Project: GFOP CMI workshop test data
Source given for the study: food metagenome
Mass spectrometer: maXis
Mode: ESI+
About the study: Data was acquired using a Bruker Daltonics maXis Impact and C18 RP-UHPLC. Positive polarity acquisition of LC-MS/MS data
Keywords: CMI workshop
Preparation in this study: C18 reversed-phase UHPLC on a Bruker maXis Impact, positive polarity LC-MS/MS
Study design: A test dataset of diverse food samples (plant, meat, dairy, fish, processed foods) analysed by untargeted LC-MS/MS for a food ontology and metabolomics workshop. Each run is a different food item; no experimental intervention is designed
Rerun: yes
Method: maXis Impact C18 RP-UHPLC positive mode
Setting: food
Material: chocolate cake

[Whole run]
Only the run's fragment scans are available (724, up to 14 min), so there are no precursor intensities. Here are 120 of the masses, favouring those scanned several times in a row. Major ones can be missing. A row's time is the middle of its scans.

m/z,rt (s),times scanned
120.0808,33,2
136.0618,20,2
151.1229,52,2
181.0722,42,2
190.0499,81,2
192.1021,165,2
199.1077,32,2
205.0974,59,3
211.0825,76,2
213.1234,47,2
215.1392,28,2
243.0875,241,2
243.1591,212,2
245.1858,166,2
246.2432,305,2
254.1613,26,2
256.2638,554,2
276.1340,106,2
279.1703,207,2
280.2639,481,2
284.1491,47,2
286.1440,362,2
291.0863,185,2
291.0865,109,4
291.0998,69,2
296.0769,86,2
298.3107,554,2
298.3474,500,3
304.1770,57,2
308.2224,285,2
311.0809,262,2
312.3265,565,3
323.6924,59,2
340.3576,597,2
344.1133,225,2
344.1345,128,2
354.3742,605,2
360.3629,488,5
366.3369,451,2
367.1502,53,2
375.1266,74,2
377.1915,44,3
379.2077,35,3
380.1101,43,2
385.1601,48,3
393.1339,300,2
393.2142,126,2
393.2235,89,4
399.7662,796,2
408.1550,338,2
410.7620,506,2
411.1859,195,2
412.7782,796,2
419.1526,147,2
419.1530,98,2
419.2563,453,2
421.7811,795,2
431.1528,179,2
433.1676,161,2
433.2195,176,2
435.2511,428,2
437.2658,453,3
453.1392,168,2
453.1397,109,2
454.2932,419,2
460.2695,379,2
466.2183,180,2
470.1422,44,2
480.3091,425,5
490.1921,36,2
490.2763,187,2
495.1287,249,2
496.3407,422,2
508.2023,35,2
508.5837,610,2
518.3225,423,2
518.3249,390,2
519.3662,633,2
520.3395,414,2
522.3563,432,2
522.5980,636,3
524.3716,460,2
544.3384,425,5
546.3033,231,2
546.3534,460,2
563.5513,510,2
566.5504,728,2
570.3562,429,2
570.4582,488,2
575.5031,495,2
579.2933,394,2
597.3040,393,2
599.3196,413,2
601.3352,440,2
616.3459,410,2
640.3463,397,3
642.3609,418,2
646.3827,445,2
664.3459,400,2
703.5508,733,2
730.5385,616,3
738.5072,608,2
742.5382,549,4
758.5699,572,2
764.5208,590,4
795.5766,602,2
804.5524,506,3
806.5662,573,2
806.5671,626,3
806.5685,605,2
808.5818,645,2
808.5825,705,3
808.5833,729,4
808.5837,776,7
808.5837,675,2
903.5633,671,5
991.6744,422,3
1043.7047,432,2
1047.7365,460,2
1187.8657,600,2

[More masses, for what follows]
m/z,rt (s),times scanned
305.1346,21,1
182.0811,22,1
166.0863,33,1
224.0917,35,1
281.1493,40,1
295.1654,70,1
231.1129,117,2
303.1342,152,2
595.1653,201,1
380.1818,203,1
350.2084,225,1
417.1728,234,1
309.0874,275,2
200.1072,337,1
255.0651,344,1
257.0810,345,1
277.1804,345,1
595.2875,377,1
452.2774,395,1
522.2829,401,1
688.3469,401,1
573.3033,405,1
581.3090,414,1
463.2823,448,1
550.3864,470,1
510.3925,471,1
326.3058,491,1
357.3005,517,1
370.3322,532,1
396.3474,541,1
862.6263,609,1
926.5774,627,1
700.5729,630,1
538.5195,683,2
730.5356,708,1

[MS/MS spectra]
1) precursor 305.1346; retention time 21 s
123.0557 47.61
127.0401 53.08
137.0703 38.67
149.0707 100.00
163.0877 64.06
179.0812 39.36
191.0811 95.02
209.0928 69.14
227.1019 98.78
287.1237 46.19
[M+H]+ of C12H20N2O7; probably Deoxyfructosazine, OCC(O)C(O)Cc1cnc(C(O)C(O)C(O)CO)cn1 or a near isomer. Confidence 0.72. Likely class: Diazines.
Peak formulas, by exact mass:
  287.1237 C12H19N2O6+ loss of H2O
  227.1019 C10H15N2O4+ loss of C2H6O3
  209.0928 C10H13N2O3+
  191.0811 C10H11N2O2+
  179.0812 C9H11N2O2+
  163.0877 C9H11N2O+
  149.0707 C8H9N2O+
  137.0703 C7H9N2O+ loss of C5H12O6
  123.0557 C6H7N2O+ loss of C6H14O6
Structure candidates for C12H20N2O7 [M+H]+, most likely first:
  Deoxyfructosazine, OCC(O)C(O)Cc1cnc(C(O)C(O)C(O)CO)cn1 18%
  OCC(O)C(O)Cc1cncc(C(O)C(O)C(O)CO)n1 12%
  something else 70%

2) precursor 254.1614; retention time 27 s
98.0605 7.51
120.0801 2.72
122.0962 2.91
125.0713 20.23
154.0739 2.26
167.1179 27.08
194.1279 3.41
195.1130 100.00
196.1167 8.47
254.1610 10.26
Tentatively Verpacamide A, NC(N)=NCCCC1NC(=O)C2CCCN2C1=O or a related isomer (C11H19N5O2, [M+H]+). Confidence 0.68. Likely class: Carboxylic acids and derivatives.
Peak formulas, by exact mass:
  254.1610 C11H20N5O2+ (precursor)
  195.1130 C10H15N2O2+ loss of CH5N3
  167.1179 C9H15N2O+ loss of C2H5N3O
  125.0713 C6H9N2O+ loss of C5H11N3O
  98.0605 C5H8NO+ loss of C6H12N4O

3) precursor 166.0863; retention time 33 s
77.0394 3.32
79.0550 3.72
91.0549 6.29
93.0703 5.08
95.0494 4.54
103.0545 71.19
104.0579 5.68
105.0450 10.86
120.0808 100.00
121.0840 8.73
Putatively Phenylalanine (C9H11NO2, [M+H]+): C(c1ccccc1)C(N)C(=O)O. Class: Organic acids and derivatives > Carboxylic acids and derivatives.
Peak formulas, by exact mass:
  120.0808 C8H10N+ phenylalanine immonium
  103.0545 C8H7+ loss of CH5NO2
  95.0494 C6H7O+ loss of C3H5NO
  93.0703 C7H9+ loss of C2H3NO2
  91.0549 C7H7+ benzyl/tropylium
  79.0550 C6H7+ loss of C3H5NO2

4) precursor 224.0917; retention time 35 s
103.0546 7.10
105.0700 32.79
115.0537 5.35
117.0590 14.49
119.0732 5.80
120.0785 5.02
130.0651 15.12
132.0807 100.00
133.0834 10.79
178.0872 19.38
[M+H]+ of C11H13NO4; best candidate, uncertain: 2-(carboxymethylamino)-3-phenylpropanoic acid, O=C(O)CNC(Cc1ccccc1)C(=O)O. Confidence 0.60. Likely class: Carboxylic acids and derivatives.
Peak formulas, by exact mass:
  178.0872 C10H12NO2+ loss of CH2O2
  132.0807 C9H10N+ loss of C2H4O4
  130.0651 C9H8N+ loss of C2H6O4
  115.0537 C9H7+ loss of C2H7NO4
  105.0700 C8H9+ loss of C3H5NO4
  103.0546 C8H7+ loss of C3H7NO4
Structure candidates for C11H13NO4 [M+H]+, most likely first:
  2-(carboxymethylamino)-3-phenylpropanoic acid, O=C(O)CNC(Cc1ccccc1)C(=O)O 60%
  something else 40%

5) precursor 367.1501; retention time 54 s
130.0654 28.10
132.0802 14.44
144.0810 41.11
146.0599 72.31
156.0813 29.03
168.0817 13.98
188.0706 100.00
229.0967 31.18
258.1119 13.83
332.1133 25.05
Neutral formula C17H22N2O7 ([M+H]+); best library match 1-beta-D-Glucopyranosyl-L-tryptophan, SMILES C(N)(Cc1cn(C2OC(CO)C(O)C(O)C2O)c2ccccc12)C(=O)O. Belongs to Nucleosides, nucleotides, and analogues / Nucleoside and nucleotide analogues.
Peak formulas, by exact mass:
  332.1133 C17H18NO6+ loss of H2O + NH3
  258.1119 C15H16NO3+ loss of C2H7NO4
  229.0967 C13H13N2O2+ loss of C4H10O5
  188.0706 C11H10NO2+ loss of C6H13NO5
  168.0817 C12H10N+ loss of C5H13NO7
  156.0813 C11H10N+
  146.0599 C9H8NO+
  144.0810 C10H10N+
  132.0802 C9H10N+
  130.0654 C9H8N+ indolylmethyl (quinolinium)

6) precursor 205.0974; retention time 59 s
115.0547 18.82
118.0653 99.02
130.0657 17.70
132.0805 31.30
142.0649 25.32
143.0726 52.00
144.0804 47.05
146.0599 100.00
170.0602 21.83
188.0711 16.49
C11H12N2O2, seen as [M+H]+. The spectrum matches Tryptophan, c12ccccc1c(CC(N)C(=O)O)c[nH]2 (MSI level 2). (Organoheterocyclic compounds / Indoles and derivatives).
Peak formulas, by exact mass:
  188.0711 C11H10NO2+ loss of NH3
  170.0602 C11H8NO+ loss of H2O + NH3
  146.0599 C9H8NO+ loss of C2H5NO
  144.0804 C10H10N+ loss of CH3NO2
  143.0726 C10H9N+•
  142.0649 C10H8N+ loss of CH5NO2
  132.0805 C9H10N+ loss of C2H3NO2
  130.0657 C9H8N+ indolylmethyl (quinolinium)
  118.0653 C8H8N+ loss of C3H5NO2
  115.0547 C9H7+ loss of C2H6N2O2

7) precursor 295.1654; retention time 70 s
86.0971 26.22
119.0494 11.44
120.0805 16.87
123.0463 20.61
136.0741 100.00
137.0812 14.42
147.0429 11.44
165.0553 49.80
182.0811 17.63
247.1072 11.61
[M+H]+ of C15H22N2O4; probably H-Leu-Tyr-OH, CC(C)CC(N)C(=O)NC(Cc1ccc(O)cc1)C(=O)O or a near isomer. Confidence 0.88. Likely class: Carboxylic acids and derivatives.
Peak formulas, by exact mass:
  247.1072 C13H15N2O3+
  182.0811 C9H12NO3+ loss of C6H11NO
  165.0553 C9H9O3+ loss of C6H14N2O
  137.0812 C5H13O4+ loss of C10H10N2
  120.0805 C8H10N+ loss of C7H13NO4
  119.0494 C8H7O+ loss of C7H16N2O3
  86.0971 C5H12N+
Structure candidates for C15H22N2O4 [M+H]+, most likely first:
  H-Leu-Tyr-OH, CC(C)CC(N)C(=O)NC(Cc1ccc(O)cc1)C(=O)O 28%
  Ile-Tyr, CCC(C)C(N)C(=O)NC(Cc1ccc(O)cc1)C(=O)O 9%
  something else 63%

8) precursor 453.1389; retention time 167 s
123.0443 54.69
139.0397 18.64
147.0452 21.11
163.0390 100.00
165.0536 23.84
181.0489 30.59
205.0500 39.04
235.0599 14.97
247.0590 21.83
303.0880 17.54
Tentatively Catechin 6-C-glucoside, OCC1OC(c2c(O)cc3c(c2O)CC(O)C(c2ccc(O)c(O)c2)O3)C(O)C(O)C1O or a related isomer (C21H24O11, [M+H]+). Confidence 0.52. Likely class: Flavonoids.
Peak formulas, by exact mass:
  303.0880 C16H15O6+ loss of C5H10O5
  235.0599 C12H11O5+
  205.0500 C11H9O4+
  181.0489 C9H9O4+
  163.0390 C9H7O3+
  139.0397 C7H7O3+
  123.0443 C7H7O2+
Structure candidates for C21H24O11 [M+H]+, most likely first:
  Catechin 6-C-glucoside, OCC1OC(c2c(O)cc3c(c2O)CC(O)C(c2ccc(O)c(O)c2)O3)C(O)C(O)C1O 24%
  epicatechin 8-C-beta-D-glucopyranoside, OCC1OC(c2c(O)cc(O)c3c2OC(c2ccc(O)c(O)c2)C(O)C3)C(O)C(O)C1O 5%
  something else 71%

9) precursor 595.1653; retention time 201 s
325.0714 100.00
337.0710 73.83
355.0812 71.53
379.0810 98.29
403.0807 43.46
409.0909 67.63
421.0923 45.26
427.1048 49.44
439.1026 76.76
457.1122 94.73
Neutral formula C27H30O15 ([M+H]+); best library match Vicenin 2, SMILES O=c1cc(-c2ccc(O)cc2)oc2c(C3OC(CO)C(O)C(O)C3O)c(O)c(C3OC(CO)C(O)C(O)C3O)c(O)c12. The spectrum does not separate it from 5,7-dihydroxy-3-(4-hydroxyphenyl)-6,8-bis[3,4,5-trihydroxy-6-(hydroxymethyl)oxan-2-yl]chromen-4-one (O=c1c(-c2ccc(O)cc2)coc2c(C3OC(CO)C(O)C(O)C3O)c(O)c(C3OC(CO)C(O)C(O)C3O)c(O)c12). Compound class: Phenylpropanoids and polyketides > Flavonoids.
Peak formulas, by exact mass:
  457.1122 C23H21O10+ loss of C4H10O5
  355.0812 C19H15O7+
  337.0710 C19H13O6+
  325.0714 C18H13O6+

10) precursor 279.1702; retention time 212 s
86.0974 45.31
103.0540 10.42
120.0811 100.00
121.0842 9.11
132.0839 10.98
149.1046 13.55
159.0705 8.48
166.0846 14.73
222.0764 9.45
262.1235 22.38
[M+H]+ of C15H22N2O3; probably H-Leu-Phe-OH, CC(C)CC(N)C(=O)NC(Cc1ccccc1)C(=O)O or a near isomer. Confidence 0.73. Likely class: Carboxylic acids and derivatives.
Peak formulas, by exact mass:
  120.0811 C8H10N+ loss of C7H13NO3
  103.0540 C8H7+ loss of C7H16N2O3
  86.0974 C5H12N+ loss of C10H11NO3
Structure candidates for C15H22N2O3 [M+H]+, most likely first:
  H-Leu-Phe-OH, CC(C)CC(N)C(=O)NC(Cc1ccccc1)C(=O)O 31%
  H-Ile-Phe, CCC(C)C(N)C(=O)NC(Cc1ccccc1)C(=O)O 8%
  H-Phe-Leu-OH, CC(C)CC(NC(=O)C(N)Cc1ccccc1)C(=O)O 4%
  something else 57%

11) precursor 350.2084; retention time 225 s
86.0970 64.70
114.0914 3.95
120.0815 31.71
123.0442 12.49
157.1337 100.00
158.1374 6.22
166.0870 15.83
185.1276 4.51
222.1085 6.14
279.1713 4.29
Tentatively Ile-Ala-Phe, CCC(C)C(N)C(=O)NC(C)C(=O)NC(Cc1ccccc1)C(=O)O or a related isomer (C18H27N3O4, [M+H]+). Confidence 0.70. Likely class: Polypeptides.
Peak formulas, by exact mass:
  279.1713 C15H23N2O3+ loss of C3H5NO
  166.0870 C9H12NO2+ loss of C9H16N2O2
  157.1337 C8H17N2O+ loss of C10H11NO3
  123.0442 C7H7O2+
  120.0815 C8H10N+
  86.0970 C5H12N+

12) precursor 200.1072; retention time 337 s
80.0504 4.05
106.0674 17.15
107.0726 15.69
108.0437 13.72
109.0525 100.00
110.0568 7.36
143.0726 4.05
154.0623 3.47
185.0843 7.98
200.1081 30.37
Tentatively 3-(4-methylanilino)phenol, Cc1ccc(Nc2cccc(O)c2)cc1 or a related isomer (C13H13NO, [M+H]+). Confidence 0.51. Likely class: Benzene and substituted derivatives.
Peak formulas, by exact mass:
  200.1081 C13H14NO+ (precursor)
  109.0525 C6H7NO+•
  108.0437 C6H6NO+ loss of C7H8
  107.0726 C7H9N+•
  80.0504 C5H6N+ loss of C8H8O

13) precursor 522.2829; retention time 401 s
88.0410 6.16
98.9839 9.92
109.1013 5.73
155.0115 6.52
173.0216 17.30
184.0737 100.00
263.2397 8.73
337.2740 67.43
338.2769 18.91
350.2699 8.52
Tentatively the lipid LPS 18:2 (C24H44NO9P, [M+H]+). Confidence 0.66.
Peak formulas, by exact mass:
  350.2699 C21H36NO3+ loss of C3H9O6P
  337.2740 C21H37O3+ loss of C3H8NO6P
  184.0737 C5H15NO4P+
  173.0216 C3H10O6P+
  155.0115 C3H8O5P+
  109.1013 C8H13+
  98.9839 H4O4P+

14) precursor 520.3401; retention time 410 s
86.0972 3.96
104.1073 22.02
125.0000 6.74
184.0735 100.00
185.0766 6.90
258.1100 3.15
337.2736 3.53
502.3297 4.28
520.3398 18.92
Lipid: LPC 18:2 (C26H50NO7P, [M+H]+). The chain is known only by its carbons and double bonds.
Peak formulas, by exact mass:
  520.3398 C26H51NO7P+ (precursor)
  502.3297 C26H49NO6P+ loss of H2O
  184.0735 C5H15NO4P+
  125.0000 C2H6O4P+
  104.1073 C5H14NO+

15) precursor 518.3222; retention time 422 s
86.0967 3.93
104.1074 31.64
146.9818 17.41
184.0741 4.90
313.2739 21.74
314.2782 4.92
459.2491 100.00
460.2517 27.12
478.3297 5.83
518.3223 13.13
Level 3: C24H50NO7P | [M+Na]+ | LPC 16:0 or isomer. Branching and the place of the chain on the backbone are not determined. Belongs to lysophosphatidylcholine.
Peak formulas, by exact mass:
  459.2491 C21H41NaO7P+ loss of C3H9N
  313.2739 C19H37O3+
  146.9818 C2H5NaO4P+
  104.1074 C5H14NO+
  86.0967 C5H12N+

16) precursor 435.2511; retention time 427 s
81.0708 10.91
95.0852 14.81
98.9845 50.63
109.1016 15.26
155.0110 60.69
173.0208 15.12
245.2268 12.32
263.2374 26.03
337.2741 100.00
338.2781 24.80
Tentatively the lipid LPA 18:2 (C21H39O7P, [M+H]+). Confidence 0.58.
Peak formulas, by exact mass:
  337.2741 C21H37O3+ loss of H3PO4
  263.2374 C18H31O+ loss of C3H9O6P
  245.2268 C18H29+
  173.0208 C3H10O6P+
  155.0110 C3H8O5P+
  109.1016 C8H13+
  98.9845 H4O4P+
  95.0852 C7H11+
  81.0708 C6H9+

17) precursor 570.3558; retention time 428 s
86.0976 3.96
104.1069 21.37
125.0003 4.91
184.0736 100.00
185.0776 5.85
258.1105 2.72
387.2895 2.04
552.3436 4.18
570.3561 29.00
LPC 22:5, C30H52NO7P, [M+H]+; lysophosphatidylcholine by its class-specific fragments.
Peak formulas, by exact mass:
  570.3561 C30H53NO7P+ (precursor)
  552.3436 C30H51NO6P+ loss of H2O
  184.0736 C5H15NO4P+
  125.0003 C2H6O4P+
  104.1069 C5H14NO+

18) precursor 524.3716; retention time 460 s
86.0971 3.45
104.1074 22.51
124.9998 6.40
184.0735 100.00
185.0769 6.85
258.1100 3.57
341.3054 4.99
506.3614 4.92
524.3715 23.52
[M+H]+ of LPC 18:0, C26H54NO7P (rule-based lipid annotation).
Peak formulas, by exact mass:
  524.3715 C26H55NO7P+ (precursor)
  506.3614 C26H53NO6P+ loss of H2O
  341.3054 C21H41O3+ loss of C5H14NO4P
  184.0735 C5H15NO4P+
  124.9998 C2H6O4P+
  104.1074 C5H14NO+

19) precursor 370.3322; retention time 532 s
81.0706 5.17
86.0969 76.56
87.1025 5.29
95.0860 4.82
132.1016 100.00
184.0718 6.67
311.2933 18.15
Neutral formula C22H43NO3 ([M+H]+); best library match Leu-C16:0, SMILES CCCCCCCCCCCCCCCC(=O)NC(CC(C)C)C(=O)O. Chain isomers are possible.
Peak formulas, by exact mass:
  132.1016 C6H14NO2+
  95.0860 C7H11+
  86.0969 C5H12N+
  81.0706 C6H9+

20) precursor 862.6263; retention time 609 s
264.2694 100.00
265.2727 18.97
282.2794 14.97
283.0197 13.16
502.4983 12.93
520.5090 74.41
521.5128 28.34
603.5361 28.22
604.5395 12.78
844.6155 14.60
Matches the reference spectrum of Hex2Cer 18:1;O2/16:0: C46H87NO13, ion [M+H]+. Double-bond positions are not determined. Class: dihexosylceramide.
Peak formulas, by exact mass:
  844.6155 C46H86NO12+ loss of H2O
  520.5090 C34H66NO2+
  502.4983 C34H64NO+
  282.2794 C18H36NO+
  264.2694 C18H34N+

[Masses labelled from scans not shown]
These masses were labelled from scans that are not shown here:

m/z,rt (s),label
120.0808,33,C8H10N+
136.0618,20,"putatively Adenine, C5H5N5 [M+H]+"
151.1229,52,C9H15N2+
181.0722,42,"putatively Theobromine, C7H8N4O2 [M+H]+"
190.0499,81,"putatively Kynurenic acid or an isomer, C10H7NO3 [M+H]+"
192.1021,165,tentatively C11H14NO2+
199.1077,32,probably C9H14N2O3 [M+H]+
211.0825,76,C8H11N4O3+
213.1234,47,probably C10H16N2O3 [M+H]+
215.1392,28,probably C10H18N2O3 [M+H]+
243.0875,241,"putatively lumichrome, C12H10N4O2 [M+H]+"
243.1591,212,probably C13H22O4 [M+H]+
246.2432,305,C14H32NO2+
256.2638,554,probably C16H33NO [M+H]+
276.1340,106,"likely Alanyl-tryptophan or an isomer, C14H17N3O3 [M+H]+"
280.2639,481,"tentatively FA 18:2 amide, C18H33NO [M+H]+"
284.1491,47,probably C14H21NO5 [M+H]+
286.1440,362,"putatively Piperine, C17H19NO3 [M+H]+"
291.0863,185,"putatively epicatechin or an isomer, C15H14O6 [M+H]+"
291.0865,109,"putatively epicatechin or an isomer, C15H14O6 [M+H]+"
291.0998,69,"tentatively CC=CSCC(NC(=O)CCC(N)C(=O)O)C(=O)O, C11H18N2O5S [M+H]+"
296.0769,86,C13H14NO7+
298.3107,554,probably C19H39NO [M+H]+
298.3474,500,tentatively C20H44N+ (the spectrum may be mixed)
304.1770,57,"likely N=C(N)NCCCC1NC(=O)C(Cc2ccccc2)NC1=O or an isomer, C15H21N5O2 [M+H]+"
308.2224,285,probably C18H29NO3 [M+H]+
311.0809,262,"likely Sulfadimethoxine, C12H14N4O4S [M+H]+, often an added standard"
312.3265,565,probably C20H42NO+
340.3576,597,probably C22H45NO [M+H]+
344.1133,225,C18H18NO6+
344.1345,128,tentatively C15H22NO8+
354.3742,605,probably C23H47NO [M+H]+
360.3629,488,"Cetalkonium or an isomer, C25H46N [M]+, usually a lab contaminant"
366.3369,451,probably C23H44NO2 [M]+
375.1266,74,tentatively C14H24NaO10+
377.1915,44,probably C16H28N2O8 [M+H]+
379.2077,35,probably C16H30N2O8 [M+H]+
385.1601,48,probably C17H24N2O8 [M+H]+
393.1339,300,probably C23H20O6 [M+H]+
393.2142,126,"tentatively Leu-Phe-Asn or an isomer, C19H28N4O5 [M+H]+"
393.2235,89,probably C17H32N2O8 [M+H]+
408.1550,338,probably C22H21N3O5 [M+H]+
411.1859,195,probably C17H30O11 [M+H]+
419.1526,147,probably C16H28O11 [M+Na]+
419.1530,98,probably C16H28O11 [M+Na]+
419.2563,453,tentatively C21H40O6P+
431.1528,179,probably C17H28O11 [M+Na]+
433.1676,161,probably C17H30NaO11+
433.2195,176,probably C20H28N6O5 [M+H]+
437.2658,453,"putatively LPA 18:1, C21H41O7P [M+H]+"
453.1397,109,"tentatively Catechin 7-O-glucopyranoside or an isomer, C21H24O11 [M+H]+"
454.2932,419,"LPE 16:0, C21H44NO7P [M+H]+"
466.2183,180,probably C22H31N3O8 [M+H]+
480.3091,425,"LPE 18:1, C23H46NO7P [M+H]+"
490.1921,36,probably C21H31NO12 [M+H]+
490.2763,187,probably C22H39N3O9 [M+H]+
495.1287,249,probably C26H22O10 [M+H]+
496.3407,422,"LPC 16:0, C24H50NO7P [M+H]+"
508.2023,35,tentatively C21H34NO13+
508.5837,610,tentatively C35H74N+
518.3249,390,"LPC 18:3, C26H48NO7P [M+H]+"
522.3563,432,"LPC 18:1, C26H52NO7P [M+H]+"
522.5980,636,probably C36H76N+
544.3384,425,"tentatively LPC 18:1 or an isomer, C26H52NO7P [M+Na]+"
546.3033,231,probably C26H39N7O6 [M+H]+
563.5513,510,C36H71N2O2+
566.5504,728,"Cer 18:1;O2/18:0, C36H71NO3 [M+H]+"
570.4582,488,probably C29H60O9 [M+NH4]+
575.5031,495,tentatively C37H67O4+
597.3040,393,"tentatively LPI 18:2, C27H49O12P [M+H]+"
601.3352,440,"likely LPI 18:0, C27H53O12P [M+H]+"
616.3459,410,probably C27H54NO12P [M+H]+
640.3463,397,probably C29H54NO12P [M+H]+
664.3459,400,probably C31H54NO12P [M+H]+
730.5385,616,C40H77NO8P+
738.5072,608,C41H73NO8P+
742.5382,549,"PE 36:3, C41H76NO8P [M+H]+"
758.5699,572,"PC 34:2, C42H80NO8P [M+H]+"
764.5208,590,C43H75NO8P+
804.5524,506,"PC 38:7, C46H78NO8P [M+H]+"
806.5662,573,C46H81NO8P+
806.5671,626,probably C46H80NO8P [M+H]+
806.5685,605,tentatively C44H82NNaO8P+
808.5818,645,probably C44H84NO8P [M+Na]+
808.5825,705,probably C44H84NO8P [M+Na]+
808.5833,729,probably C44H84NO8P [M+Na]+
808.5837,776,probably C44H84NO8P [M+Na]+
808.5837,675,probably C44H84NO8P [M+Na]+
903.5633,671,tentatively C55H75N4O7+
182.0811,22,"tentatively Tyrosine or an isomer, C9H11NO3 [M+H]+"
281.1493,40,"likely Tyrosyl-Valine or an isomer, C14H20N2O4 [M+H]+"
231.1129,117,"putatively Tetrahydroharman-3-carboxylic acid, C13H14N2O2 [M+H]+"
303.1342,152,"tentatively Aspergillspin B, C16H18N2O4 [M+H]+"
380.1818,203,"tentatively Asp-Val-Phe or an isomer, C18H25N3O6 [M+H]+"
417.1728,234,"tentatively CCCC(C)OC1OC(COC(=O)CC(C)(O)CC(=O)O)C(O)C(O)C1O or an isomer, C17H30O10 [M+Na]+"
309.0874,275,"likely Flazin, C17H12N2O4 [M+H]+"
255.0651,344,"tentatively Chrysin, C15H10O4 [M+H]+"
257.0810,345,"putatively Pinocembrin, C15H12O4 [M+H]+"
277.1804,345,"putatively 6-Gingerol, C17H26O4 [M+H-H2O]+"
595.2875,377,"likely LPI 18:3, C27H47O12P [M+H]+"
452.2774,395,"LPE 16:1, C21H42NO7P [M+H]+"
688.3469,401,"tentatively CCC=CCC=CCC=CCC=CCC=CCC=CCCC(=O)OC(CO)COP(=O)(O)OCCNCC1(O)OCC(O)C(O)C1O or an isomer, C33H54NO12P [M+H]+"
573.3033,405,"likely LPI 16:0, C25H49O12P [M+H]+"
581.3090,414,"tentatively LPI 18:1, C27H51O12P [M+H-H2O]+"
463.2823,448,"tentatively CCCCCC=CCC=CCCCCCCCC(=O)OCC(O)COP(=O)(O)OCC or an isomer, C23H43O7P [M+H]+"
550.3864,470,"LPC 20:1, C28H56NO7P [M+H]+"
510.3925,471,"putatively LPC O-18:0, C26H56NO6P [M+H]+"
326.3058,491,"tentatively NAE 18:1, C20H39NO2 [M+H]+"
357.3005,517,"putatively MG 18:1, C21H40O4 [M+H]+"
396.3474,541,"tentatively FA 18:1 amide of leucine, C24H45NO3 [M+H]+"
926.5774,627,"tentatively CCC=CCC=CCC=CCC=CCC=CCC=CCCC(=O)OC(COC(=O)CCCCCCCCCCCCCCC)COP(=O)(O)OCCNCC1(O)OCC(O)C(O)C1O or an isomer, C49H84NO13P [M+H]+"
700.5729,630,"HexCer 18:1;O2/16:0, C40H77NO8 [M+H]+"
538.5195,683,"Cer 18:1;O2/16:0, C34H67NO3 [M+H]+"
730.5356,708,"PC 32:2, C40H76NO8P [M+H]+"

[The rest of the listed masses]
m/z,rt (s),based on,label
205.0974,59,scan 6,"putatively Tryptophan, C11H12N2O2 [M+H]+"
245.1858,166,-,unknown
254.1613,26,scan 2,"tentatively Verpacamide A or an isomer, C11H19N5O2 [M+H]+"
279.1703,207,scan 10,"likely H-Leu-Phe-OH or an isomer, C15H22N2O3 [M+H]+"
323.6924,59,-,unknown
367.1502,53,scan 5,"putatively 1-beta-D-Glucopyranosyl-L-tryptophan, C17H22N2O7 [M+H]+"
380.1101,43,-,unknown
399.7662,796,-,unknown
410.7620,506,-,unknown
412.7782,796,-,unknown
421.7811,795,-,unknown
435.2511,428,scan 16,"tentatively LPA 18:2, C21H39O7P [M+H]+"
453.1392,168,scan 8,"tentatively Catechin 6-C-glucoside or an isomer, C21H24O11 [M+H]+"
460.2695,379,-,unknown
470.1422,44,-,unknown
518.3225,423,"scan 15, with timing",probably [M+Na]+ of the molecule that gives 496.3407 (LPC 16:0)
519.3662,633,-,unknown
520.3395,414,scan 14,"LPC 18:2, C26H50NO7P [M+H]+"
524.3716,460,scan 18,"LPC 18:0, C26H54NO7P [M+H]+"
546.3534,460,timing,probably [M+Na]+ of the molecule that gives 524.3716 (LPC 18:0)
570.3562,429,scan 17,"LPC 22:5, C30H52NO7P [M+H]+"
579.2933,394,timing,probably [M+H-H2O]+ of the molecule that gives 597.3040 (tentatively LPI 18:2)
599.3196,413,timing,probably [M+H]+ of the molecule that gives 581.3090 (tentatively LPI 18:1)
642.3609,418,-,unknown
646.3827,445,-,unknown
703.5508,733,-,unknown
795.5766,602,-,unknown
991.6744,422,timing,probably [2M+H]+ of the molecule that gives 496.3407 (LPC 16:0)
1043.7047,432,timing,probably [2M+H]+ of the molecule that gives 522.3563 (LPC 18:1)
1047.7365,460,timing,probably [2M+H]+ of the molecule that gives 524.3716 (LPC 18:0)
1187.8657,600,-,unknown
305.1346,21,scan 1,"likely Deoxyfructosazine or an isomer, C12H20N2O7 [M+H]+"
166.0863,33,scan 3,"putatively Phenylalanine, C9H11NO2 [M+H]+"
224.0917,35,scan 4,"tentatively 2-(carboxymethylamino)-3-phenylpropanoic acid, C11H13NO4 [M+H]+"
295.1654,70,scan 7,"likely H-Leu-Tyr-OH or an isomer, C15H22N2O4 [M+H]+"
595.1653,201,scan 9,"putatively Vicenin 2 or an isomer, C27H30O15 [M+H]+"
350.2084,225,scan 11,"tentatively Ile-Ala-Phe or an isomer, C18H27N3O4 [M+H]+"
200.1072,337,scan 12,"tentatively 3-(4-methylanilino)phenol or an isomer, C13H13NO [M+H]+"
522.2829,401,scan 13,"tentatively LPS 18:2, C24H44NO9P [M+H]+"
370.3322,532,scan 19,"putatively Leu-C16:0 or an isomer, C22H43NO3 [M+H]+"
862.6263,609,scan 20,"putatively Hex2Cer 18:1;O2/16:0, C46H87NO13 [M+H]+"

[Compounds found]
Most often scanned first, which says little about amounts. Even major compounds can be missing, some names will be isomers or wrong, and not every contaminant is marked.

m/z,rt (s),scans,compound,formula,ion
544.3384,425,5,tentatively LPC 18:1 or an isomer,C26H52NO7P,[M+Na]+
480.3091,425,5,LPE 18:1,C23H46NO7P,[M+H]+
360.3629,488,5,"Cetalkonium or an isomer, usually a lab contaminant",C25H46N,[M]+
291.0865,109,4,putatively epicatechin or an isomer,C15H14O6,[M+H]+
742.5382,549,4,PE 36:3,C41H76NO8P,[M+H]+
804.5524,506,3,PC 38:7,C46H78NO8P,[M+H]+
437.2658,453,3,putatively LPA 18:1,C21H41O7P,[M+H]+
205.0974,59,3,putatively Tryptophan,C11H12N2O2,[M+H]+
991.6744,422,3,LPC 16:0,C24H50NO7P,probably [2M+H]+
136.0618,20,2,putatively Adenine,C5H5N5,[M+H]+
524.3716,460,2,LPC 18:0,C26H54NO7P,[M+H]+
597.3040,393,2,tentatively LPI 18:2,C27H49O12P,[M+H]+
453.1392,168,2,tentatively Catechin 6-C-glucoside or an isomer,C21H24O11,[M+H]+
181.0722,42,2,putatively Theobromine,C7H8N4O2,[M+H]+
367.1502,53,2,putatively 1-beta-D-Glucopyranosyl-L-tryptophan,C17H22N2O7,[M+H]+
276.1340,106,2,likely Alanyl-tryptophan or an isomer,C14H17N3O3,[M+H]+
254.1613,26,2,tentatively Verpacamide A or an isomer,C11H19N5O2,[M+H]+
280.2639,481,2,tentatively FA 18:2 amide,C18H33NO,[M+H]+
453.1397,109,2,tentatively Catechin 7-O-glucopyranoside or an isomer,C21H24O11,[M+H]+
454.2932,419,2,LPE 16:0,C21H44NO7P,[M+H]+
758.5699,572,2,PC 34:2,C42H80NO8P,[M+H]+
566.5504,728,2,Cer 18:1;O2/18:0,C36H71NO3,[M+H]+
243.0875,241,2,putatively lumichrome,C12H10N4O2,[M+H]+
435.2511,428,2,tentatively LPA 18:2,C21H39O7P,[M+H]+
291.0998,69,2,tentatively CC=CSCC(NC(=O)CCC(N)C(=O)O)C(=O)O,C11H18N2O5S,[M+H]+
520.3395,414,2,LPC 18:2,C26H50NO7P,[M+H]+
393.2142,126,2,tentatively Leu-Phe-Asn or an isomer,C19H28N4O5,[M+H]+
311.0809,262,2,"likely Sulfadimethoxine, often an added standard",C12H14N4O4S,[M+H]+
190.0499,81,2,putatively Kynurenic acid or an isomer,C10H7NO3,[M+H]+
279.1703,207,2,likely H-Leu-Phe-OH or an isomer,C15H22N2O3,[M+H]+
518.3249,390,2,LPC 18:3,C26H48NO7P,[M+H]+
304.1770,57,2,likely N=C(N)NCCCC1NC(=O)C(Cc2ccccc2)NC1=O or an isomer,C15H21N5O2,[M+H]+
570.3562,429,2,LPC 22:5,C30H52NO7P,[M+H]+
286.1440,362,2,putatively Piperine,C17H19NO3,[M+H]+
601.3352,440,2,likely LPI 18:0,C27H53O12P,[M+H]+
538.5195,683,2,Cer 18:1;O2/16:0,C34H67NO3,[M+H]+
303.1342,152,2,tentatively Aspergillspin B,C16H18N2O4,[M+H]+
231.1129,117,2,putatively Tetrahydroharman-3-carboxylic acid,C13H14N2O2,[M+H]+
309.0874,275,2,likely Flazin,C17H12N2O4,[M+H]+
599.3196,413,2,tentatively LPI 18:1,C27H51O12P,probably [M+H]+
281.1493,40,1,likely Tyrosyl-Valine or an isomer,C14H20N2O4,[M+H]+
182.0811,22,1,tentatively Tyrosine or an isomer,C9H11NO3,[M+H]+
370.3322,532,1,putatively Leu-C16:0 or an isomer,C22H43NO3,[M+H]+
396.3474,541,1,tentatively FA 18:1 amide of leucine,C24H45NO3,[M+H]+
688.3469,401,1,tentatively CCC=CCC=CCC=CCC=CCC=CCC=CCCC(=O)OC(CO)COP(=O)(O)OCCNCC1(O)OCC(O)C(O)C1O or an isomer,C33H54NO12P,[M+H]+
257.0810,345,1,putatively Pinocembrin,C15H12O4,[M+H]+
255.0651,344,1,tentatively Chrysin,C15H10O4,[M+H]+
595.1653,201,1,putatively Vicenin 2 or an isomer,C27H30O15,[M+H]+
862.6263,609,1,putatively Hex2Cer 18:1;O2/16:0,C46H87NO13,[M+H]+
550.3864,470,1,LPC 20:1,C28H56NO7P,[M+H]+
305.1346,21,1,likely Deoxyfructosazine or an isomer,C12H20N2O7,[M+H]+
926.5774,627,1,tentatively CCC=CCC=CCC=CCC=CCC=CCC=CCCC(=O)OC(COC(=O)CCCCCCCCCCCCCCC)COP(=O)(O)OCCNCC1(O)OCC(O)C(O)C1O or an isomer,C49H84NO13P,[M+H]+
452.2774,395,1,LPE 16:1,C21H42NO7P,[M+H]+
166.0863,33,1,putatively Phenylalanine,C9H11NO2,[M+H]+
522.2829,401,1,tentatively LPS 18:2,C24H44NO9P,[M+H]+
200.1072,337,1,tentatively 3-(4-methylanilino)phenol or an isomer,C13H13NO,[M+H]+
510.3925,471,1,putatively LPC O-18:0,C26H56NO6P,[M+H]+
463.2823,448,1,tentatively CCCCCC=CCC=CCCCCCCCC(=O)OCC(O)COP(=O)(O)OCC or an isomer,C23H43O7P,[M+H]+
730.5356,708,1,PC 32:2,C40H76NO8P,[M+H]+
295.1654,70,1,likely H-Leu-Tyr-OH or an isomer,C15H22N2O4,[M+H]+
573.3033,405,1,likely LPI 16:0,C25H49O12P,[M+H]+
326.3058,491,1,tentatively NAE 18:1,C20H39NO2,[M+H]+
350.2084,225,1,tentatively Ile-Ala-Phe or an isomer,C18H27N3O4,[M+H]+
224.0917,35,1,tentatively 2-(carboxymethylamino)-3-phenylpropanoic acid,C11H13NO4,[M+H]+
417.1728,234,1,tentatively CCCC(C)OC1OC(COC(=O)CC(C)(O)CC(=O)O)C(O)C(O)C1O or an isomer,C17H30O10,[M+Na]+
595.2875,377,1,likely LPI 18:3,C27H47O12P,[M+H]+
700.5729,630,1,HexCer 18:1;O2/16:0,C40H77NO8,[M+H]+
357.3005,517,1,putatively MG 18:1,C21H40O4,[M+H]+
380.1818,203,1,tentatively Asp-Val-Phe or an isomer,C18H25N3O6,[M+H]+
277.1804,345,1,putatively 6-Gingerol,C17H26O4,[M+H-H2O]+